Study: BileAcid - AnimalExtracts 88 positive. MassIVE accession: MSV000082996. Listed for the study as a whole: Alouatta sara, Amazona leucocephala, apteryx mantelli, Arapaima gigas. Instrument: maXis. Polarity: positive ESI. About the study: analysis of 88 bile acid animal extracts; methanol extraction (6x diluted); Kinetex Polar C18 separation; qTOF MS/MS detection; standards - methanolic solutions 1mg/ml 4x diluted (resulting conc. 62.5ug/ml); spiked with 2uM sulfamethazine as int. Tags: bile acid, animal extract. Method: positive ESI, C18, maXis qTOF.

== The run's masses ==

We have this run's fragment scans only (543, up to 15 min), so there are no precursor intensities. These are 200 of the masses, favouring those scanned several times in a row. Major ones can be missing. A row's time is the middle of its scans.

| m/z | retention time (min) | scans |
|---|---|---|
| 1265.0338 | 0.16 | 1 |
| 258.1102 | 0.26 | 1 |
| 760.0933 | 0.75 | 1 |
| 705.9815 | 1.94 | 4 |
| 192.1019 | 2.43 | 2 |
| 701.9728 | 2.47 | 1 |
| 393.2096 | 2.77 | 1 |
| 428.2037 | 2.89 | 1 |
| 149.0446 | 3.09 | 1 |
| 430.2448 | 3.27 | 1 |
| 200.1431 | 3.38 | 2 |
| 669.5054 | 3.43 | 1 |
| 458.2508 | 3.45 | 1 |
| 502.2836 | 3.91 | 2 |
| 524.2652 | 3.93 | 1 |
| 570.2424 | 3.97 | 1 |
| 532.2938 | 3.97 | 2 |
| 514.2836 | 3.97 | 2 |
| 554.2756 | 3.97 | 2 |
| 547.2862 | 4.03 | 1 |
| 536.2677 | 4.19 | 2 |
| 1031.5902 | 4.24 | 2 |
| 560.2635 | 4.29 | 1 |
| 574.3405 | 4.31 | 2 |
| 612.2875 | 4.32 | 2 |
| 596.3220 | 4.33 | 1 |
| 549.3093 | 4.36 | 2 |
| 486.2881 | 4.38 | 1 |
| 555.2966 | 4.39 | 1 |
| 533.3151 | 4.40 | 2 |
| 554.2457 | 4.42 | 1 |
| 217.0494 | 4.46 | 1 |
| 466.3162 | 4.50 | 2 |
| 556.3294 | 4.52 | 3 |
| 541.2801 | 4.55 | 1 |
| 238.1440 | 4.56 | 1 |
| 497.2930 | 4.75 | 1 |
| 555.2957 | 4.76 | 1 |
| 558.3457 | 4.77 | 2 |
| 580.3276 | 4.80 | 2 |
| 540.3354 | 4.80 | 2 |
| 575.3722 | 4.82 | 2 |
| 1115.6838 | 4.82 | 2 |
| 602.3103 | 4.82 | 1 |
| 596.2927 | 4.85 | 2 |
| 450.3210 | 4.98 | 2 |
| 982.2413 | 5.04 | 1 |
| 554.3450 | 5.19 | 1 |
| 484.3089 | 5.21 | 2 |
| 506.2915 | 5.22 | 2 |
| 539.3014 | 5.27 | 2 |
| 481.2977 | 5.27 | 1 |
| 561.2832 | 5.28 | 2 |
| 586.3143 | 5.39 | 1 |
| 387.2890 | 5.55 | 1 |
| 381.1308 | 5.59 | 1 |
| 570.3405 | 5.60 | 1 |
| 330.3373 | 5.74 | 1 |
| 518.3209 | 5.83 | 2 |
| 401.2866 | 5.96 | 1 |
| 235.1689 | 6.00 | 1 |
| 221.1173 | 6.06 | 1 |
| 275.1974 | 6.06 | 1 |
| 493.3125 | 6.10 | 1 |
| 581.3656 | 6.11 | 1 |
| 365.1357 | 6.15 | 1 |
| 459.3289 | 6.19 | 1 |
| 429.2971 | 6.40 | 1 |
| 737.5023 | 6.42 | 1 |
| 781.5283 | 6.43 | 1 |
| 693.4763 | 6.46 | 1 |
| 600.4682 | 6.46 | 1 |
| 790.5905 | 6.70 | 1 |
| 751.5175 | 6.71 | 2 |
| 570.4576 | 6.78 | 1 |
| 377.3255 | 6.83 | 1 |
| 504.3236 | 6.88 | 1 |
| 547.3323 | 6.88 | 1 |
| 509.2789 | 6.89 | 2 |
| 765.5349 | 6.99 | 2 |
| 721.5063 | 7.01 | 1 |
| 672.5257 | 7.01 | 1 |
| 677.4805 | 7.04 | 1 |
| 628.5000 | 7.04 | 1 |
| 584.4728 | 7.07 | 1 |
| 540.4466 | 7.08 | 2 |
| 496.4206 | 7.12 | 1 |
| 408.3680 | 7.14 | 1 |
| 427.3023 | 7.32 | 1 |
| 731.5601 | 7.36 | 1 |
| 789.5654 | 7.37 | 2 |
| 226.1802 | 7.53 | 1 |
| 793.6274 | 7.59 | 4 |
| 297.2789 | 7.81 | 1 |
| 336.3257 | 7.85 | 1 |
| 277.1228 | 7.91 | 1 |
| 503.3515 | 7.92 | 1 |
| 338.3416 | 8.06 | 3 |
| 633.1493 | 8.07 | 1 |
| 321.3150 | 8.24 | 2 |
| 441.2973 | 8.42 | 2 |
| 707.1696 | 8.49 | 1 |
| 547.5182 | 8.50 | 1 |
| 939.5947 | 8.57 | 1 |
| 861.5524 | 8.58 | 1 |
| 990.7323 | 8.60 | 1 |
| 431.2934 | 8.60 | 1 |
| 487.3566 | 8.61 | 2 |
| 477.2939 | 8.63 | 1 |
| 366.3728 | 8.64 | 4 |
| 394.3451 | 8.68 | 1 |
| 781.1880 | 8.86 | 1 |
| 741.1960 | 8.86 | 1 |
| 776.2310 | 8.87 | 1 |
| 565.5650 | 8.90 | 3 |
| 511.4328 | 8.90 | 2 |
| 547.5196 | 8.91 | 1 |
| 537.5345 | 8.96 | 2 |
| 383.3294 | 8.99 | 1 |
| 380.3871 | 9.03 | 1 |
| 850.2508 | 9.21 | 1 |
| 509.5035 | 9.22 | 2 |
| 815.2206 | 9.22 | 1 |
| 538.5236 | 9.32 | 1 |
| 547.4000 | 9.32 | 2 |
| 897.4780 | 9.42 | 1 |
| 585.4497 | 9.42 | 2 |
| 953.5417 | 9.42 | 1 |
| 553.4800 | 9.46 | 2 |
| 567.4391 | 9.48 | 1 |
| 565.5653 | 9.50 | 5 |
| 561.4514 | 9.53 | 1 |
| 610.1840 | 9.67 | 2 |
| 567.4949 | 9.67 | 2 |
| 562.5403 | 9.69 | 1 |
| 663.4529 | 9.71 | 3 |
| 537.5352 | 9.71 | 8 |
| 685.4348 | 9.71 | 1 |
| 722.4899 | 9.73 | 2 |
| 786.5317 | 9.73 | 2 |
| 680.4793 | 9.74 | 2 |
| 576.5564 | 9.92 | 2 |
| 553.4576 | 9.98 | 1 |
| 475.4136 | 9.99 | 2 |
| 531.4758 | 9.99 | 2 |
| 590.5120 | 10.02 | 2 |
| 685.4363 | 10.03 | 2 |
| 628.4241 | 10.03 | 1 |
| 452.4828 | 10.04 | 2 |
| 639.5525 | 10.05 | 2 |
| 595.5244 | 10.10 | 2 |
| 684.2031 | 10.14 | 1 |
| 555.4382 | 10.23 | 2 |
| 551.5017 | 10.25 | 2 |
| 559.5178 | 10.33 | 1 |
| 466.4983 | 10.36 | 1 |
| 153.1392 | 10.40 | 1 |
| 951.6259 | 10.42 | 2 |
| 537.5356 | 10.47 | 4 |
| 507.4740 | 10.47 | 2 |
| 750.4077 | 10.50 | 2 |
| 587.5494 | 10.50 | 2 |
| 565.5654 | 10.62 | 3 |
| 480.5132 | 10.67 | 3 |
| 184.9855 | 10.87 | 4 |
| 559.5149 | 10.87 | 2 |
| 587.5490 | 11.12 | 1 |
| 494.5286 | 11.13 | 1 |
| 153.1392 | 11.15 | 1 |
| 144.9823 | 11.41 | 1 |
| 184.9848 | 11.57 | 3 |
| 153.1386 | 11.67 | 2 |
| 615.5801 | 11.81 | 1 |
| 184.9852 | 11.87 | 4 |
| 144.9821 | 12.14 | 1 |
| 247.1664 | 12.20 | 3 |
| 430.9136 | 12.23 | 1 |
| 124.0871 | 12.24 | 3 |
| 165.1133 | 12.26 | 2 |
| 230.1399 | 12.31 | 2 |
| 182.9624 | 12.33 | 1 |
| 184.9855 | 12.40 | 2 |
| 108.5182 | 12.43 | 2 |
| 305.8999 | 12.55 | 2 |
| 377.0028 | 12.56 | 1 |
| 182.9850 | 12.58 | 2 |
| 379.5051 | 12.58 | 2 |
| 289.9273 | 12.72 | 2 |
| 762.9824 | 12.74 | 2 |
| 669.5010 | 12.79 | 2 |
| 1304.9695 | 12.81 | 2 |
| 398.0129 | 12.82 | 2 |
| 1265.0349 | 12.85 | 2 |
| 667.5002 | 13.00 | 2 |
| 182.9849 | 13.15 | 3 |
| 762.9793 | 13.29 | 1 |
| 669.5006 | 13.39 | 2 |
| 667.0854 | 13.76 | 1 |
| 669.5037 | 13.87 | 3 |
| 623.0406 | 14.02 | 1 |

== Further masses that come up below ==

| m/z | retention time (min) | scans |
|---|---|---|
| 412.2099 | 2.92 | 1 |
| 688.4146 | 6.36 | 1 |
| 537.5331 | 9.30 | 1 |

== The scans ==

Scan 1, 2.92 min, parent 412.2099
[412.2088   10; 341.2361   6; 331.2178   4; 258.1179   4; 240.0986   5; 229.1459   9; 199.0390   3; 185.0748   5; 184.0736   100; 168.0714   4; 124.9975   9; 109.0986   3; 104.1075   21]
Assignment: A weak lead: LPC 9:1;O, C17H34NO8P, [M+H]+. Estimated probability 0.50.
Peaks: m/z 104.1075 C5H14NO+; m/z 184.0736 C5H15NO4P+; m/z 240.0986 C8H19NO5P+; m/z 412.2088 C17H35NO8P+ precursor

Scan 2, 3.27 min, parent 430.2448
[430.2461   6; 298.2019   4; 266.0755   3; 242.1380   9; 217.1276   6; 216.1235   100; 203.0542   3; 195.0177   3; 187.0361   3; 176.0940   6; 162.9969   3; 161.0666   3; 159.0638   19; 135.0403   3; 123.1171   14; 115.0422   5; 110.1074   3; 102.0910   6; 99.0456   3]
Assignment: Likely COC(=O)CCC(=O)OCCN1C(C)(C)CC(OC(=O)CCC(=O)OC)CC1(C)C (C21H35NO8, [M+H]+). Estimated probability 0.77.
Ranked candidates for C21H35NO8 [M+H]+: COC(=O)CCC(=O)OCCN1C(C)(C)CC(OC(=O)CCC(=O)OC)CC1(C)C, p=0.77; none of these, p=0.23
Peaks: m/z 102.0910 C5H12NO+; m/z 123.1171 C9H15+; m/z 216.1235 C10H18NO4+; m/z 242.1380 C12H20NO4+; m/z 430.2461 C21H36NO8+ precursor

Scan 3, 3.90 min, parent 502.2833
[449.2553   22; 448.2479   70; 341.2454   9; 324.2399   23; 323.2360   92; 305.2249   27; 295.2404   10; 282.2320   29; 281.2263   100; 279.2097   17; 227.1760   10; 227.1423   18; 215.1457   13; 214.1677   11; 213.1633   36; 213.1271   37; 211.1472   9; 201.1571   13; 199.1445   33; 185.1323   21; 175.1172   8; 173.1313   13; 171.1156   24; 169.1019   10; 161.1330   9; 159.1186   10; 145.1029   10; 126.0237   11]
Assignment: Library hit: C1(O)CC2CC(O)CCC2(C)C2CC(O)C3(C)C(C(C)CC(=O)NCCS(=O)(=O)O)CCC3C12; C25H43NO7S; [M+H]+. Stereochemistry is not determined.
Peaks: m/z 161.1330 C12H17+; m/z 171.1156 C13H15+; m/z 173.1313 C13H17+; m/z 185.1323 C14H17+; m/z 211.1472 C16H19+; m/z 213.1271 C15H17O+; m/z 213.1633 C16H21+; m/z 215.1457 C12H23OS+; m/z 227.1423 C16H19O+; m/z 305.2249 C23H29+; m/z 323.2360 C23H31O+; m/z 449.2553 C22H41O7S+ (loss of C3H3N)

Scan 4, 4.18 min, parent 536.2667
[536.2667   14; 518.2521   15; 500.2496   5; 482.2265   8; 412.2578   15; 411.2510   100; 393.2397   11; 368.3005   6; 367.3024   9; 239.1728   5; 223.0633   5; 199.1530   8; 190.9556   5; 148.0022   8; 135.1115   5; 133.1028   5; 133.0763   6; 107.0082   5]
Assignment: Likely CC(CCC(=O)NCCS(=O)(=O)O)C1CCC2C3C(O)CC4CC(=O)CCC4(C)C3CC(O)C12C or a close isomer (C26H43NO7S, [M+Na]+). Estimated probability 0.71. Class: Steroids and steroid derivatives.
Peaks: m/z 223.0633 C8H15O5S+; m/z 367.3024 C23H43OS+; m/z 411.2510 C24H36NaO4+; m/z 412.2578 C24H37NaO4+•; m/z 536.2667 C26H43NNaO7S+ precursor

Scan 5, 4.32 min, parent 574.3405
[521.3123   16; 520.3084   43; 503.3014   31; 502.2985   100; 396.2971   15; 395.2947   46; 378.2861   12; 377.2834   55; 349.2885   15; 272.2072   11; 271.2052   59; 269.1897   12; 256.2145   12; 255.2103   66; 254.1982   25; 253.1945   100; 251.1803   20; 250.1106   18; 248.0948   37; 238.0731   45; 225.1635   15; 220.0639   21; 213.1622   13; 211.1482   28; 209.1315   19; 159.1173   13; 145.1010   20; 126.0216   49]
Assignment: [M+H]+ of C29H51NO8S; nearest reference CC(CCC(O)C(C)C(=O)NCCS(=O)(=O)O)C1CCC2C3C(O)CC4CC(O)CCC4(C)C3CC(O)C12C, or a close isomer.
Peaks: m/z 126.0216 C2H8NO3S+; m/z 145.1010 C11H13+; m/z 159.1173 C12H15+; m/z 211.1482 C16H19+; m/z 225.1635 C17H21+; m/z 248.0948 C10H18NO4S+; m/z 250.1106 C10H20NO4S+; m/z 253.1945 C19H25+; m/z 255.2103 C19H27+; m/z 349.2885 C26H37+; m/z 377.2834 C27H37O+; m/z 395.2947 C27H39O2+; m/z 502.2985 C29H44NO4S+; m/z 520.3084 C29H46NO5S+ (loss of 3 H2O)

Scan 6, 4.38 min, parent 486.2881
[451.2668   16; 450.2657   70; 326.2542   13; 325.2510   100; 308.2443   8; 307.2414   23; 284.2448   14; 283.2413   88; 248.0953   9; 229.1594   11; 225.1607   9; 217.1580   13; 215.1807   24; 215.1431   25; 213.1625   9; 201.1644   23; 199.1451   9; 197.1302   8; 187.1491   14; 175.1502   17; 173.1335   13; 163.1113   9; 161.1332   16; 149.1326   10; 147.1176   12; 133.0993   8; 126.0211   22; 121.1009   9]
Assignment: [M+H]+ of C25H43NO6S; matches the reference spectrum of CC(CC(=O)NCCS(=O)(=O)O)C1CCC2C3C(O)CC4CC(O)CCC4(C)C3CCC12C. Isomers are not excluded.
Peaks: m/z 121.1009 C9H13+; m/z 126.0211 C2H8NO3S+; m/z 147.1176 C11H15+; m/z 149.1326 C11H17+; m/z 163.1113 C11H15O+; m/z 175.1502 C10H23S+; m/z 201.1644 C15H21+; m/z 213.1625 C16H21+; m/z 215.1431 C15H19O+; m/z 217.1580 C15H21O+; m/z 283.2413 C21H31+; m/z 307.2414 C23H31+; m/z 325.2510 C23H33O+; m/z 450.2657 C25H40NO4S+ (loss of 2 H2O)

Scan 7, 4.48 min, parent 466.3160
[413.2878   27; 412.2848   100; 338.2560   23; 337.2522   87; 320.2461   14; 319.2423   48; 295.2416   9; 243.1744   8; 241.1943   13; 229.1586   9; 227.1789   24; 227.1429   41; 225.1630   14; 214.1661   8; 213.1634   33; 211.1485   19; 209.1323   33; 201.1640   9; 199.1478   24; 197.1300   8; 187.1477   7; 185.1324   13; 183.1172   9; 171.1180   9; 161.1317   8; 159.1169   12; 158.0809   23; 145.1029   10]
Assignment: C26H43NO6, seen as [M+H]+. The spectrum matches glycocholic acid, CC(CCC(=O)NCC(=O)O)C1CCC2C3C(O)CC4CC(O)CCC4(C)C3CC(O)C12C (MSI level 2). Compound class: Lipids and lipid-like molecules > Steroids and steroid derivatives.
Peaks: m/z 158.0809 C7H12NO3+ (*C(C)CCC(=O)NCC(=O)O); m/z 159.1169 C12H15+; m/z 161.1317 C12H17+; m/z 183.1172 C14H15+; m/z 185.1324 C14H17+; m/z 187.1477 C14H19+; m/z 199.1478 C15H19+; m/z 201.1640 C15H21+; m/z 209.1323 C16H17+; m/z 211.1485 C16H19+; m/z 213.1634 C16H21+; m/z 225.1630 C17H21+; m/z 227.1429 C16H19O+; m/z 227.1789 C17H23+; m/z 229.1586 C16H21O+; m/z 241.1943 C18H25+; m/z 243.1744 C17H23O+; m/z 319.2423 C24H31+; m/z 337.2522 C24H33O+; m/z 412.2848 C26H38NO3+ (loss of 3 H2O)

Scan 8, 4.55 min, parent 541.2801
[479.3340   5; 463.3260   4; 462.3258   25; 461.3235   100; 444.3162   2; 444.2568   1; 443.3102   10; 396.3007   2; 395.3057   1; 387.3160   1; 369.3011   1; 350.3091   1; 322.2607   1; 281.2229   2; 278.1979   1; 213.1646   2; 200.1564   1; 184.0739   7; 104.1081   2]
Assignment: Likely CC(CCC(CCO)OS(=O)(=O)O)C1CCC2C3C(O)CC4CC(O)CCC4(C)C3CC(O)C12C or a close isomer (C26H46O8S, [M+Na]+). Estimated probability 0.75. Class: Steroids and steroid derivatives.
Peaks: m/z 461.3235 C26H46NaO5+ (loss of SO3)

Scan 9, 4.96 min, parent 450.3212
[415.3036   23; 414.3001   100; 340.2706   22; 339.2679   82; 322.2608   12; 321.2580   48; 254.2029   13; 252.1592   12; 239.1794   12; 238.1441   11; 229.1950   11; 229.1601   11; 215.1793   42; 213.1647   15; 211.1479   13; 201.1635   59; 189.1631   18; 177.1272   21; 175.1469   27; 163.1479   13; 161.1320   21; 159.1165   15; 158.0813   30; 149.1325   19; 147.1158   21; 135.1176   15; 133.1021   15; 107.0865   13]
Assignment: Likely Glycoursodeoxycholic acid, CC(CCC(=O)NCC(=O)O)C1CCC2C3C(O)CC4CC(O)CCC4(C)C3CCC12C (C26H43NO5, [M+H]+). Estimated probability 0.84. Class: Steroids and steroid derivatives.
Ranked candidates for C26H43NO5 [M+H]+: Glycoursodeoxycholic acid, CC(CCC(=O)NCC(=O)O)C1CCC2C3C(O)CC4CC(O)CCC4(C)C3CCC12C, p=0.84; glycodeoxycholic acid, CC(CCC(=O)NCC(=O)O)C1CCC2C3CCC4CC(O)CCC4(C)C3CC(O)C12C, p=0.03; none of these, p=0.13
Peaks: m/z 135.1176 C10H15+; m/z 147.1158 C11H15+; m/z 149.1325 C11H17+; m/z 158.0813 C7H12NO3+ (*C(C)CCC(=O)NCC(=O)O); m/z 159.1165 C12H15+; m/z 161.1320 C12H17+; m/z 163.1479 C12H19+; m/z 175.1469 C13H19+; m/z 177.1272 C12H17O+; m/z 189.1631 C14H21+; m/z 201.1635 C15H21+; m/z 211.1479 C16H19+; m/z 215.1793 C16H23+; m/z 229.1950 C17H25+; m/z 238.1441 C13H20NO3+; m/z 239.1794 C18H23+; m/z 252.1592 C14H22NO3+; m/z 254.2029 C19H26+•; m/z 321.2580 C24H33+; m/z 339.2679 C24H35O+; m/z 414.3001 C26H40NO3+ (loss of 2 H2O)

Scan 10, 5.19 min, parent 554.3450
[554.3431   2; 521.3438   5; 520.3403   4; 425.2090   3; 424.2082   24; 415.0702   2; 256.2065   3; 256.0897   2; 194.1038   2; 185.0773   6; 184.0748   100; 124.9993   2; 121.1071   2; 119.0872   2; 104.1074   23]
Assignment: A weak lead: PC 18:0;O, C26H52NO9P, [M+H]+. Estimated probability 0.85.
Peaks: m/z 104.1074 C5H14NO+; m/z 184.0748 C12H10NO+; m/z 424.2082 C18H35NO8P+; m/z 554.3431 C26H53NO9P+ precursor

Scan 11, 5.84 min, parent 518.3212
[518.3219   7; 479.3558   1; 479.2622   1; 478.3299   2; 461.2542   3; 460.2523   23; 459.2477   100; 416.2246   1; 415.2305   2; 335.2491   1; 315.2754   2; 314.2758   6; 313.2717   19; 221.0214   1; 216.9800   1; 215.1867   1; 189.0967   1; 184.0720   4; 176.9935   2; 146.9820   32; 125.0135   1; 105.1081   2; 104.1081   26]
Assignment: Lipid LPC 16:0 (C24H50NO7P, [M+Na]+); chains and positions are not fixed. Estimated probability 0.96.
Peaks: m/z 146.9820 C2H5NaO4P+; m/z 459.2477 C21H41NaO7P+ (loss of C3H9N); m/z 518.3219 C24H50NNaO7P+ precursor

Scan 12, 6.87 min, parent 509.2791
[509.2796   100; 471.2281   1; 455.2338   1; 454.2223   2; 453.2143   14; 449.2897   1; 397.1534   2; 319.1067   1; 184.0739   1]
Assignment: Tentatively CC(C)(C)c1cc2c(c(C(C)(C)C)c1)OP(=O)(O)Oc1c(cc(C(C)(C)C)cc1C(C)(C)C)C2 (C29H43O4P, [M+Na]+). Another ion of the same compound would help confirm this. Estimated probability 0.57.
Peaks: m/z 319.1067 C15H21NaO4P+; m/z 397.1534 C21H27NaO4P+; m/z 453.2143 C25H35NaO4P+ (loss of C4H8); m/z 454.2223 C25H36NaO4P+•; m/z 509.2796 C29H43NaO4P+ precursor

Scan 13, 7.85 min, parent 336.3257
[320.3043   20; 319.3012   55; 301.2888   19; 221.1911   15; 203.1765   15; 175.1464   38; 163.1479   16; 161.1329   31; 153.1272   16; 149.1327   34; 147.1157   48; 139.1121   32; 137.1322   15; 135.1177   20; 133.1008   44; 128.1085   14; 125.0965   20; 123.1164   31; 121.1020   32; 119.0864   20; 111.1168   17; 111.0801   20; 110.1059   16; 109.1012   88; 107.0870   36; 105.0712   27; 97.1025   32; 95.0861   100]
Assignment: A weak lead: FA 22:2 amide, C22H41NO, [M+H]+. Estimated probability 0.73.
Peaks: m/z 95.0861 C7H11+; m/z 109.1012 C8H13+; m/z 111.0801 C7H11O+; m/z 111.1168 C8H15+; m/z 123.1164 C9H15+; m/z 125.0965 C8H13O+; m/z 133.1008 C10H13+; m/z 137.1322 C10H17+; m/z 139.1121 C9H15O+; m/z 147.1157 C11H15+; m/z 149.1327 C11H17+; m/z 153.1272 C10H17O+; m/z 161.1329 C12H17+; m/z 163.1479 C12H19+; m/z 301.2888 C22H37+ (loss of H2O + NH3)

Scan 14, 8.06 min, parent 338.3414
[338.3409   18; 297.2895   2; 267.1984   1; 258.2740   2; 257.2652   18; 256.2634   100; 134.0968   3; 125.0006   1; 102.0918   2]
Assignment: Likely N-cyclohexylhexadecanamide, CCCCCCCCCCCCCCCC(=O)NC1CCCCC1 or a close isomer (C22H43NO, [M+H]+). Estimated probability 0.74. Class: Fatty Acyls.
Peaks: m/z 256.2634 C16H34NO+ (loss of C6H10); m/z 338.3409 C22H44NO+ precursor

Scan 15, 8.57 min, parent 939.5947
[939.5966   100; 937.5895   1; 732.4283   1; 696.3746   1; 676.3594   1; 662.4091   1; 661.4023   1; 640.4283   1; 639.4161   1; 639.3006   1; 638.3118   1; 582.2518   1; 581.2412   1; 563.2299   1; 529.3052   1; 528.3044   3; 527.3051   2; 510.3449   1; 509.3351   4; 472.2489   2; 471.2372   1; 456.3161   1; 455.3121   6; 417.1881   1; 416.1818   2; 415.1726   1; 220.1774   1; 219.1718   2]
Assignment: Tentatively CC(C)(C)c1cc(CCC(=O)OCC(CO)(COC(=O)CCc2cc(C(C)(C)C)c(O)c(C(C)(C)C)c2)COC(=O)CCc2cc(C(C)(C)C)c(O)c(C(C)(C)C)c2)cc(C(C)(C)C)c1O (C56H84O10, [M+Na]+). Another ion of the same compound would help confirm this. Estimated probability 0.68.
Peaks: m/z 219.1718 C13H24NaO+; m/z 415.1726 C21H28NaO7+; m/z 416.1818 C23H28O7+•; m/z 455.3121 C27H44NaO4+; m/z 471.2372 C27H35O7+; m/z 510.3449 C34H47NaO2+•; m/z 528.3044 C29H45NaO7+•; m/z 640.4283 C37H61NaO7+•; m/z 676.3594 C40H52O9+•

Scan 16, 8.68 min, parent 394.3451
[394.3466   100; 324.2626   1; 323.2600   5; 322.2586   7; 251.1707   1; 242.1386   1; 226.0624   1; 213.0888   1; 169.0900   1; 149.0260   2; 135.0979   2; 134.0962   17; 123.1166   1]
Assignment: Tentatively DODPA, CC(C)(C)CC(C)(C)c1ccc(Nc2ccc(C(C)(C)CC(C)(C)C)cc2)cc1 (C28H43N, [M+H]+). Estimated probability 0.52. Class: Benzene and substituted derivatives. This scan alone may not settle the call.
Ranked candidates for C28H43N [M+H]+: DODPA, CC(C)(C)CC(C)(C)c1ccc(Nc2ccc(C(C)(C)CC(C)(C)C)cc2)cc1, p=0.52; CCC(C)(C)C(C)(C)c1ccc(Nc2ccc(C(C)(C)C(C)(C)CC)cc2)cc1, p=0.04; CCCCCC(C)(C)c1ccc(Nc2ccc(C(C)(C)CCCCC)cc2)cc1, p=0.03; none of these, p=0.41
Peaks: m/z 123.1166 C9H15+; m/z 134.0962 C9H12N+; m/z 323.2600 C23H33N+•; m/z 394.3466 C28H44N+ precursor

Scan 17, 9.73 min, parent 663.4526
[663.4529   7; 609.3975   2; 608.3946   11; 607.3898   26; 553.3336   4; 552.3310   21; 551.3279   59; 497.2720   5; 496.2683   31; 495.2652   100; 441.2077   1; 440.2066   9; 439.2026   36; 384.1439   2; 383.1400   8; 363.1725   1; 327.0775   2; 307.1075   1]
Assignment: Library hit: Tris(2,4-di-tert-butylphenyl)phosphate; C42H63O4P; [M+H]+; CC(C)(C)c1ccc(OP(=O)(Oc2ccc(C(C)(C)C)cc2C(C)(C)C)Oc2ccc(C(C)(C)C)cc2C(C)(C)C)c(C(C)(C)C)c1. Isomers are not excluded. Belongs to Organic acids and derivatives > Organic phosphoric acids and derivatives.
Peaks: m/z 327.0775 C18H16O4P+; m/z 383.1400 C22H24O4P+; m/z 439.2026 C26H32O4P+; m/z 495.2652 C30H40O4P+; m/z 551.3279 C34H48O4P+; m/z 607.3898 C38H56O4P+ (loss of C4H8); m/z 663.4529 C42H64O4P+ precursor

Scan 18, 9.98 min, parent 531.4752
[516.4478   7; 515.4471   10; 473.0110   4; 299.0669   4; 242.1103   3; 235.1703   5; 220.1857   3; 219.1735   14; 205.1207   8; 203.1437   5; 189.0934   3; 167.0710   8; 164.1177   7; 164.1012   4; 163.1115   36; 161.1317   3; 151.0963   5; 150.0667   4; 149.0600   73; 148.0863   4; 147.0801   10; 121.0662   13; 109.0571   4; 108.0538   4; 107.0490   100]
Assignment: Likely Irganox 1076, CCCCCCCCCCCCCCCCCCOC(=O)CCc1cc(C(C)(C)C)c(O)c(C(C)(C)C)c1 or a close isomer (C35H62O3, [M+H]+). Estimated probability 0.80. Class: Fatty Acyls.
Peaks: m/z 107.0490 C7H7O+; m/z 147.0801 C10H11O+; m/z 149.0600 C9H9O2+; m/z 163.1115 C11H15O+; m/z 219.1735 C15H23O+

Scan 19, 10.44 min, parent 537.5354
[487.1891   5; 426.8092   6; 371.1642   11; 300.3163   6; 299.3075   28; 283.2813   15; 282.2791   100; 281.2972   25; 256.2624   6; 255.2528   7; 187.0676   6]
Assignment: [M+H]+ of C34H68N2O2; a weak lead is N-[2-(hexadecanoylamino)ethyl]hexadecanamide, CCCCCCCCCCCCCCCC(=O)NCCNC(=O)CCCCCCCCCCCCCCC or something close to it. Estimated probability 0.60. Class: Fatty Acyls. This scan alone may not settle the call.
Peaks: m/z 256.2624 C16H34NO+; m/z 282.2791 C18H36NO+

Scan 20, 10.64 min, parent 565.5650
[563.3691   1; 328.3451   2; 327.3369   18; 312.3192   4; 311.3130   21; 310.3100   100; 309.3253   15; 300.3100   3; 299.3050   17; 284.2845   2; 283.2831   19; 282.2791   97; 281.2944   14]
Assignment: Likely N-[2-(hexadecanoylamino)ethyl]octadecanamide, CCCCCCCCCCCCCCCCCC(=O)NCCNC(=O)CCCCCCCCCCCCCCC or a close isomer (C36H72N2O2, [M+H]+). Estimated probability 0.73. Class: Fatty Acyls.
Peaks: m/z 281.2944 C18H37N2+; m/z 282.2791 C18H36NO+; m/z 299.3050 C18H39N2O+; m/z 309.3253 C20H41N2+; m/z 310.3100 C20H40NO+; m/z 327.3369 C20H43N2O+

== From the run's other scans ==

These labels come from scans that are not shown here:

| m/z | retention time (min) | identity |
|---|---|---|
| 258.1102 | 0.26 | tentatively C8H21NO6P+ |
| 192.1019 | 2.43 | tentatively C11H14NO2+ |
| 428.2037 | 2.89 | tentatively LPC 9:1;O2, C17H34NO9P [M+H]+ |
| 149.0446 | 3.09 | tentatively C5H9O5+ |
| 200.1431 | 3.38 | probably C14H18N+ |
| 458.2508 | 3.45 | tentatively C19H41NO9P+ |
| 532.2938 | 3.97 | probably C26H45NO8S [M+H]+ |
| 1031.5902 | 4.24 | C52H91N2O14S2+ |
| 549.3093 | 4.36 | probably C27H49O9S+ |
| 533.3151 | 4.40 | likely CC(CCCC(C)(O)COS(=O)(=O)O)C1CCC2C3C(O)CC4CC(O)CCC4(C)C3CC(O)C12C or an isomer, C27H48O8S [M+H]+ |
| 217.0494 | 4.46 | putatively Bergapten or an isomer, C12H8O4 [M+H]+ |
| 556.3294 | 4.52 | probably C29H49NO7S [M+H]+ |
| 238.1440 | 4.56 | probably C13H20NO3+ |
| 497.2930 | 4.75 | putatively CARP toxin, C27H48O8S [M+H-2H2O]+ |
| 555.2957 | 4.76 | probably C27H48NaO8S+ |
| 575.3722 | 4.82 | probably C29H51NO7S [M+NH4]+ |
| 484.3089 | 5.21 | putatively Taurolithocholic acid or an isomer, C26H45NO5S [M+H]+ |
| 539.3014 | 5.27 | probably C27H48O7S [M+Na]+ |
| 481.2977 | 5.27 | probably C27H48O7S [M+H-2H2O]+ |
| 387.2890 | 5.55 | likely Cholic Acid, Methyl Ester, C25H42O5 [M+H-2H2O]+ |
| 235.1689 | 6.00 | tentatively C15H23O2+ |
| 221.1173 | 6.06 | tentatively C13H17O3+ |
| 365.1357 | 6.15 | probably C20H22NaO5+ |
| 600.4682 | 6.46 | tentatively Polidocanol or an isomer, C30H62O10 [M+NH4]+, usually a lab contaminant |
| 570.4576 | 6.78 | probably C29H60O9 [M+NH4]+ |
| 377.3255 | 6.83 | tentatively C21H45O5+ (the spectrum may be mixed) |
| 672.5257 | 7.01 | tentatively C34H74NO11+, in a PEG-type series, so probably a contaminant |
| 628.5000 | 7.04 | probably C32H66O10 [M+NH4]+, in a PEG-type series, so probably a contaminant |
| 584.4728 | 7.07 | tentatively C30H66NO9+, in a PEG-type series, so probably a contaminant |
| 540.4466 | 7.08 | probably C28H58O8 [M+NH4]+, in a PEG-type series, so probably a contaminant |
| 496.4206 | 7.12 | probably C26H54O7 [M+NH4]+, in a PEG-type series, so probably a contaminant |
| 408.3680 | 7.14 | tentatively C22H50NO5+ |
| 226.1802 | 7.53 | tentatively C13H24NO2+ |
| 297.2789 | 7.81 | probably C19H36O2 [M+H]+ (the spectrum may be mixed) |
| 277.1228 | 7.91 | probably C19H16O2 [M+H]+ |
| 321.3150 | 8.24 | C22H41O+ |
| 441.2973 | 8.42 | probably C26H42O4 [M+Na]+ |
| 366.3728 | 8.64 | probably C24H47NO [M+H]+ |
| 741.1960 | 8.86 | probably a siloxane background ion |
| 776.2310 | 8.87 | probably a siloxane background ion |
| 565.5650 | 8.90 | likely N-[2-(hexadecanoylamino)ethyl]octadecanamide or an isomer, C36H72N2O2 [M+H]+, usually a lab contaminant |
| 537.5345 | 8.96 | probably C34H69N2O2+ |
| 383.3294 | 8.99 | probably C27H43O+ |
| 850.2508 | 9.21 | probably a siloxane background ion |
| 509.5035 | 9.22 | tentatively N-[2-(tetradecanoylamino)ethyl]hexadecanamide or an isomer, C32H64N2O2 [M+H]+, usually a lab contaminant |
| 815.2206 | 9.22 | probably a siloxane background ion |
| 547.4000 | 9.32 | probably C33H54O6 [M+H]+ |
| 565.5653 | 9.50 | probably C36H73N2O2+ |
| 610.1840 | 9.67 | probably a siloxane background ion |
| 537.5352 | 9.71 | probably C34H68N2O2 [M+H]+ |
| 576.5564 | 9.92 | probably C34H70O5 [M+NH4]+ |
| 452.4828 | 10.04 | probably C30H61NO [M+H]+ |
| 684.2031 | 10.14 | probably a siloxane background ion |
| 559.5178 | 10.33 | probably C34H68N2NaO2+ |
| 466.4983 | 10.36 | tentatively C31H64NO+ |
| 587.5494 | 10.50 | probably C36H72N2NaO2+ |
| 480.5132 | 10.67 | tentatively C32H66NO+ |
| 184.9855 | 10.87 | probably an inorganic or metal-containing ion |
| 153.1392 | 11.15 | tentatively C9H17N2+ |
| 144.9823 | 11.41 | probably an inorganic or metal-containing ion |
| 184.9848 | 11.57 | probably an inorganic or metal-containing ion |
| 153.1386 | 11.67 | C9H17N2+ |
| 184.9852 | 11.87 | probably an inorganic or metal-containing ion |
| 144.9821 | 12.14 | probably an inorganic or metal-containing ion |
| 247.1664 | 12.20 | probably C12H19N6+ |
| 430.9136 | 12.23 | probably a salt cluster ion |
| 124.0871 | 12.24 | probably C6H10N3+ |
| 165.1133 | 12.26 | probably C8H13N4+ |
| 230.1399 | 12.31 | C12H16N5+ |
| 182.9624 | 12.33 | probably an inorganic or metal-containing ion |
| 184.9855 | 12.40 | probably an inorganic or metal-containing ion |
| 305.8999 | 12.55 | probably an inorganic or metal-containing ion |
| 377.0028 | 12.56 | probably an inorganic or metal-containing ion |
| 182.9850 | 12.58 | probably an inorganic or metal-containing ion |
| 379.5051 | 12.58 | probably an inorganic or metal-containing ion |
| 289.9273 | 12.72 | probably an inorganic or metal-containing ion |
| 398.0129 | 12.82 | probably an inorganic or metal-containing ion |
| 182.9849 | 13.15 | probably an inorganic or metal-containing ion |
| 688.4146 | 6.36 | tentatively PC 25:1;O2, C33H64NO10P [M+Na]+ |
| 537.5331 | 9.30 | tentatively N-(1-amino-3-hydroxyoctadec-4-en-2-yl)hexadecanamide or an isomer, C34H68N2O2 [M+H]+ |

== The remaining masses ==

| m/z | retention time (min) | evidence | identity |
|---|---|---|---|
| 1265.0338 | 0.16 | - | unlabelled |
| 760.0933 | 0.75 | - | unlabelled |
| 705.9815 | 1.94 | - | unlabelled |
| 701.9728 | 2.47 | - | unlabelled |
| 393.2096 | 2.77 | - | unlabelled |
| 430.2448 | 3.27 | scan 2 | likely COC(=O)CCC(=O)OCCN1C(C)(C)CC(OC(=O)CCC(=O)OC)CC1(C)C, C21H35NO8 [M+H]+, usually a lab contaminant |
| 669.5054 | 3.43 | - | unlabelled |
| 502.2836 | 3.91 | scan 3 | putatively CC(CC(=O)NCCS(=O)(=O)O)C1CCC2C3C(O)CC4CC(O)CCC4(C)C3CC(O)C12C, C25H43NO7S [M+H]+ |
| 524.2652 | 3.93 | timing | probably [M+Na]+ of the molecule that gives 502.2836 (C25H43NO7S) |
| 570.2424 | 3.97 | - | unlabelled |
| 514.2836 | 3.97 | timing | probably [M+H-H2O]+ of the molecule that gives 532.2938 (C26H45NO8S) |
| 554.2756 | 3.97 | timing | probably [M+Na]+ of the molecule that gives 532.2938 (C26H45NO8S) |
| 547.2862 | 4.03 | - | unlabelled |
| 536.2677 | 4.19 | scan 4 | likely CC(CCC(=O)NCCS(=O)(=O)O)C1CCC2C3C(O)CC4CC(=O)CCC4(C)C3CC(O)C12C or an isomer, C26H43NO7S [M+Na]+ |
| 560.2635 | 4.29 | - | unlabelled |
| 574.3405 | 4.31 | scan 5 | tentatively CC(CCC(O)C(C)C(=O)NCCS(=O)(=O)O)C1CCC2C3C(O)CC4CC(O)CCC4(C)C3CC(O)C12C or an isomer, C29H51NO8S [M+H]+ |
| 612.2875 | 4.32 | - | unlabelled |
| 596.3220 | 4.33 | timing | probably [M+Na]+ of the molecule that gives 574.3405 (C29H51NO8S) |
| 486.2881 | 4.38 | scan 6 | putatively CC(CC(=O)NCCS(=O)(=O)O)C1CCC2C3C(O)CC4CC(O)CCC4(C)C3CCC12C, C25H43NO6S [M+H]+ |
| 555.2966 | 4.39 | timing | probably [M+Na]+ of the molecule that gives 533.3151 (C27H48O8S) |
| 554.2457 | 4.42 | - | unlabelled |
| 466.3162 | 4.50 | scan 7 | putatively glycocholic acid, C26H43NO6 [M+H]+ |
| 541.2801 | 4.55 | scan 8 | likely CC(CCC(CCO)OS(=O)(=O)O)C1CCC2C3C(O)CC4CC(O)CCC4(C)C3CC(O)C12C or an isomer, C26H46O8S [M+Na]+ |
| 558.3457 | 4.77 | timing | probably [M+H]+ of the molecule that gives 575.3722 (C29H51NO7S) |
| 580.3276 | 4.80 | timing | probably [M+Na]+ of the molecule that gives 575.3722 (C29H51NO7S) |
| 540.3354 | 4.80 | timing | probably [M+H-H2O]+ of the molecule that gives 575.3722 (C29H51NO7S) |
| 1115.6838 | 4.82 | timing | probably [2M+H]+ of the molecule that gives 575.3722 (C29H51NO7S) |
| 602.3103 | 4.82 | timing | probably [M+2Na-H]+ of the molecule that gives 575.3722 (C29H51NO7S) |
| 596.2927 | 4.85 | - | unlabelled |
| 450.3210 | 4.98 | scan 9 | likely Glycoursodeoxycholic acid, C26H43NO5 [M+H]+ |
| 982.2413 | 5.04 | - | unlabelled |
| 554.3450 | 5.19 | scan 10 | tentatively PC 18:0;O, C26H52NO9P [M+H]+ |
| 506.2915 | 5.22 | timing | probably [M+Na]+ of the molecule that gives 484.3089 (putatively Taurolithocholic acid or an isomer) |
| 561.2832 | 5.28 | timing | probably [M+2Na-H]+ of the molecule that gives 539.3014 (C27H48O7S) |
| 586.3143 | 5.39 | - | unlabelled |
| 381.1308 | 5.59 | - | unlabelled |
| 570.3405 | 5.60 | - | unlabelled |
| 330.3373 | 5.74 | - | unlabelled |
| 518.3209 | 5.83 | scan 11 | LPC 16:0, C24H50NO7P [M+Na]+ |
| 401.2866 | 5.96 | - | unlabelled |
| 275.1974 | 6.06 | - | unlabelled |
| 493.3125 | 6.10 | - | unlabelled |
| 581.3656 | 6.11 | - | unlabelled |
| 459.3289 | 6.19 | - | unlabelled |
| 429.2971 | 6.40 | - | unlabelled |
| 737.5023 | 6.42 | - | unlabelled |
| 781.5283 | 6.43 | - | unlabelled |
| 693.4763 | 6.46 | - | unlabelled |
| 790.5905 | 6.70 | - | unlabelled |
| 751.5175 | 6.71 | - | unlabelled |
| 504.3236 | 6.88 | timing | probably [M+NH4]+ of the molecule that gives 509.2789 (C29H43O4P), usually a lab contaminant |
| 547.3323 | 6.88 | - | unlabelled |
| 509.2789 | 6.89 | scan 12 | tentatively CC(C)(C)c1cc2c(c(C(C)(C)C)c1)OP(=O)(O)Oc1c(cc(C(C)(C)C)cc1C(C)(C)C)C2, C29H43O4P [M+Na]+, usually a lab contaminant |
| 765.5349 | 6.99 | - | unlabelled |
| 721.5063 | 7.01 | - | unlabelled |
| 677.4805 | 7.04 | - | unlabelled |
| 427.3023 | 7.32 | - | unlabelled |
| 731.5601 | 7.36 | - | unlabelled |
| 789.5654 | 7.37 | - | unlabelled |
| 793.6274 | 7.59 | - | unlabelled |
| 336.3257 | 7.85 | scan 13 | tentatively FA 22:2 amide, C22H41NO [M+H]+, usually a lab contaminant |
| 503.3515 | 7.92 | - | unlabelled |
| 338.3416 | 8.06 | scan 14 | likely N-cyclohexylhexadecanamide or an isomer, C22H43NO [M+H]+, usually a lab contaminant |
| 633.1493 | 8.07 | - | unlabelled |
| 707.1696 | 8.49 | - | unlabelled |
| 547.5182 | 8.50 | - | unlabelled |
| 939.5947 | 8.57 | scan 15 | tentatively CC(C)(C)c1cc(CCC(=O)OCC(CO)(COC(=O)CCc2cc(C(C)(C)C)c(O)c(C(C)(C)C)c2)COC(=O)CCc2cc(C(C)(C)C)c(O)c(C(C)(C)C)c2)cc(C(C)(C)C)c1O, C56H84O10 [M+Na]+, usually a lab contaminant |
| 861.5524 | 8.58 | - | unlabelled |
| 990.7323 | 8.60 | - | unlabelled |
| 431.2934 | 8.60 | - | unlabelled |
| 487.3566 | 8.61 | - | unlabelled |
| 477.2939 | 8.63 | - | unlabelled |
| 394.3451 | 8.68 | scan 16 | tentatively DODPA, C28H43N [M+H]+, usually a lab contaminant |
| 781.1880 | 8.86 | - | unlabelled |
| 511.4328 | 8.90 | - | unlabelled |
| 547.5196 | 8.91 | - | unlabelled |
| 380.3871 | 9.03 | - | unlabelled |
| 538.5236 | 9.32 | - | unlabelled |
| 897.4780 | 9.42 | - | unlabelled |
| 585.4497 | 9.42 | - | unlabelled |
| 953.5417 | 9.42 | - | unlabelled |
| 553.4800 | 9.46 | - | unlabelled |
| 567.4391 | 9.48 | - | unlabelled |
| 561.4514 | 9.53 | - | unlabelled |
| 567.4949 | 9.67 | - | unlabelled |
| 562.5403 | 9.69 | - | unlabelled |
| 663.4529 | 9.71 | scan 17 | putatively Tris(2,4-di-tert-butylphenyl)phosphate, C42H63O4P [M+H]+, usually a lab contaminant |
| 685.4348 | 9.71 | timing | probably [M+Na]+ of the molecule that gives 663.4529 (putatively Tris(2,4-di-tert-butylphenyl)phosphate), usually a lab contaminant |
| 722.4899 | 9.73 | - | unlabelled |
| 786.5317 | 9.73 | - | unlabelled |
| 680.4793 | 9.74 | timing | probably [M+NH4]+ of the molecule that gives 663.4529 (putatively Tris(2,4-di-tert-butylphenyl)phosphate), usually a lab contaminant |
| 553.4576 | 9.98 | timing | probably [M+Na]+ of the molecule that gives 531.4758 (likely Irganox 1076 or an isomer), usually a lab contaminant |
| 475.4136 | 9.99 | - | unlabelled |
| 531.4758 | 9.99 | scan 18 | likely Irganox 1076 or an isomer, C35H62O3 [M+H]+, usually a lab contaminant |
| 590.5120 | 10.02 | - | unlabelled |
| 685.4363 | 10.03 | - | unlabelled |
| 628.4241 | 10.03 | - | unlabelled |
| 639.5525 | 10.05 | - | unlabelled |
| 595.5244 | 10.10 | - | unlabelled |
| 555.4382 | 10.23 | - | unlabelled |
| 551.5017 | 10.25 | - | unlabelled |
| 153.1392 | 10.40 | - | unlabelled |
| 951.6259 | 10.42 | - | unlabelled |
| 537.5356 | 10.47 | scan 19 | tentatively N-[2-(hexadecanoylamino)ethyl]hexadecanamide or an isomer, C34H68N2O2 [M+H]+, usually a lab contaminant |
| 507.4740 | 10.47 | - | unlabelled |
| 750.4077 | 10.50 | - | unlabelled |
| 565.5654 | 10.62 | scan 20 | likely N-[2-(hexadecanoylamino)ethyl]octadecanamide or an isomer, C36H72N2O2 [M+H]+, usually a lab contaminant |
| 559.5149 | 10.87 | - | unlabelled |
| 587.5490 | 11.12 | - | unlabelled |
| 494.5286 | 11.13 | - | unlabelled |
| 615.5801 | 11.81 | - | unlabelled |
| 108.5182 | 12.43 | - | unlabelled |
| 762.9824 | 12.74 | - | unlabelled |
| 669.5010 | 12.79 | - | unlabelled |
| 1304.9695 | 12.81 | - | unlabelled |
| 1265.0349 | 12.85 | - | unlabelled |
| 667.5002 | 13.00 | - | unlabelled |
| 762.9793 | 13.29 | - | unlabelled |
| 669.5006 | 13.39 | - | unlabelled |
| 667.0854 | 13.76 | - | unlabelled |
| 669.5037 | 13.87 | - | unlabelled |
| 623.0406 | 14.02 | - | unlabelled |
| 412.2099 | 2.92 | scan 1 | tentatively LPC 9:1;O, C17H34NO8P [M+H]+ |

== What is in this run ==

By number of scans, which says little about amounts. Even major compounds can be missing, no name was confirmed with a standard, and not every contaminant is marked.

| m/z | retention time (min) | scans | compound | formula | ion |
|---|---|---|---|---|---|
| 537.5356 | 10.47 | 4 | tentatively N-[2-(hexadecanoylamino)ethyl]hexadecanamide or an isomer, usually a lab contaminant | C34H68N2O2 | [M+H]+ |
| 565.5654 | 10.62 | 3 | likely N-[2-(hexadecanoylamino)ethyl]octadecanamide or an isomer, usually a lab contaminant | C36H72N2O2 | [M+H]+ |
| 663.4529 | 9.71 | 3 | putatively Tris(2,4-di-tert-butylphenyl)phosphate, usually a lab contaminant | C42H63O4P | [M+H]+ |
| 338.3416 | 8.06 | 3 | likely N-cyclohexylhexadecanamide or an isomer, usually a lab contaminant | C22H43NO | [M+H]+ |
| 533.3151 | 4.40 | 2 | likely CC(CCCC(C)(O)COS(=O)(=O)O)C1CCC2C3C(O)CC4CC(O)CCC4(C)C3CC(O)C12C or an isomer | C27H48O8S | [M+H]+ |
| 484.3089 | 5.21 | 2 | putatively Taurolithocholic acid or an isomer | C26H45NO5S | [M+H]+ |
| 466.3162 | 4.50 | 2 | putatively glycocholic acid | C26H43NO6 | [M+H]+ |
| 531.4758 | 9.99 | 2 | likely Irganox 1076 or an isomer, usually a lab contaminant | C35H62O3 | [M+H]+ |
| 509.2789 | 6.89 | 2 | tentatively CC(C)(C)c1cc2c(c(C(C)(C)C)c1)OP(=O)(O)Oc1c(cc(C(C)(C)C)cc1C(C)(C)C)C2, usually a lab contaminant | C29H43O4P | [M+Na]+ |
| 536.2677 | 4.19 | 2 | likely CC(CCC(=O)NCCS(=O)(=O)O)C1CCC2C3C(O)CC4CC(=O)CCC4(C)C3CC(O)C12C or an isomer | C26H43NO7S | [M+Na]+ |
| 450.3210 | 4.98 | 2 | likely Glycoursodeoxycholic acid | C26H43NO5 | [M+H]+ |
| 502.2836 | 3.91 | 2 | putatively CC(CC(=O)NCCS(=O)(=O)O)C1CCC2C3C(O)CC4CC(O)CCC4(C)C3CC(O)C12C | C25H43NO7S | [M+H]+ |
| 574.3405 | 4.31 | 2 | tentatively CC(CCC(O)C(C)C(=O)NCCS(=O)(=O)O)C1CCC2C3C(O)CC4CC(O)CCC4(C)C3CC(O)C12C or an isomer | C29H51NO8S | [M+H]+ |
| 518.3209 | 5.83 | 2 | LPC 16:0 | C24H50NO7P | [M+Na]+ |
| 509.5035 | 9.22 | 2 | tentatively N-[2-(tetradecanoylamino)ethyl]hexadecanamide or an isomer, usually a lab contaminant | C32H64N2O2 | [M+H]+ |
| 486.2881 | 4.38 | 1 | putatively CC(CC(=O)NCCS(=O)(=O)O)C1CCC2C3C(O)CC4CC(O)CCC4(C)C3CCC12C | C25H43NO6S | [M+H]+ |
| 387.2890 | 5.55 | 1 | likely Cholic Acid, Methyl Ester | C25H42O5 | [M+H-2H2O]+ |
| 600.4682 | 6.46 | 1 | tentatively Polidocanol or an isomer, usually a lab contaminant | C30H62O10 | [M+NH4]+ |
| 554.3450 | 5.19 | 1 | tentatively PC 18:0;O | C26H52NO9P | [M+H]+ |
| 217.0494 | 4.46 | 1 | putatively Bergapten or an isomer | C12H8O4 | [M+H]+ |
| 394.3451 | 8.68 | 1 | tentatively DODPA, usually a lab contaminant | C28H43N | [M+H]+ |
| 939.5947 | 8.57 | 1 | tentatively CC(C)(C)c1cc(CCC(=O)OCC(CO)(COC(=O)CCc2cc(C(C)(C)C)c(O)c(C(C)(C)C)c2)COC(=O)CCc2cc(C(C)(C)C)c(O)c(C(C)(C)C)c2)cc(C(C)(C)C)c1O, usually a lab contaminant | C56H84O10 | [M+Na]+ |
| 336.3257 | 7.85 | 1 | tentatively FA 22:2 amide, usually a lab contaminant | C22H41NO | [M+H]+ |
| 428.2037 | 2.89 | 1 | tentatively LPC 9:1;O2 | C17H34NO9P | [M+H]+ |
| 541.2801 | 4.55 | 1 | likely CC(CCC(CCO)OS(=O)(=O)O)C1CCC2C3C(O)CC4CC(O)CCC4(C)C3CC(O)C12C or an isomer | C26H46O8S | [M+Na]+ |
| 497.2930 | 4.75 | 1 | putatively CARP toxin | C27H48O8S | [M+H-2H2O]+ |
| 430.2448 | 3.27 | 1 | likely COC(=O)CCC(=O)OCCN1C(C)(C)CC(OC(=O)CCC(=O)OC)CC1(C)C, usually a lab contaminant | C21H35NO8 | [M+H]+ |
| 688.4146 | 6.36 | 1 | tentatively PC 25:1;O2 | C33H64NO10P | [M+Na]+ |
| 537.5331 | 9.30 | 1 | tentatively N-(1-amino-3-hydroxyoctadec-4-en-2-yl)hexadecanamide or an isomer | C34H68N2O2 | [M+H]+ |
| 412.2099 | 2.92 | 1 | tentatively LPC 9:1;O | C17H34NO8P | [M+H]+ |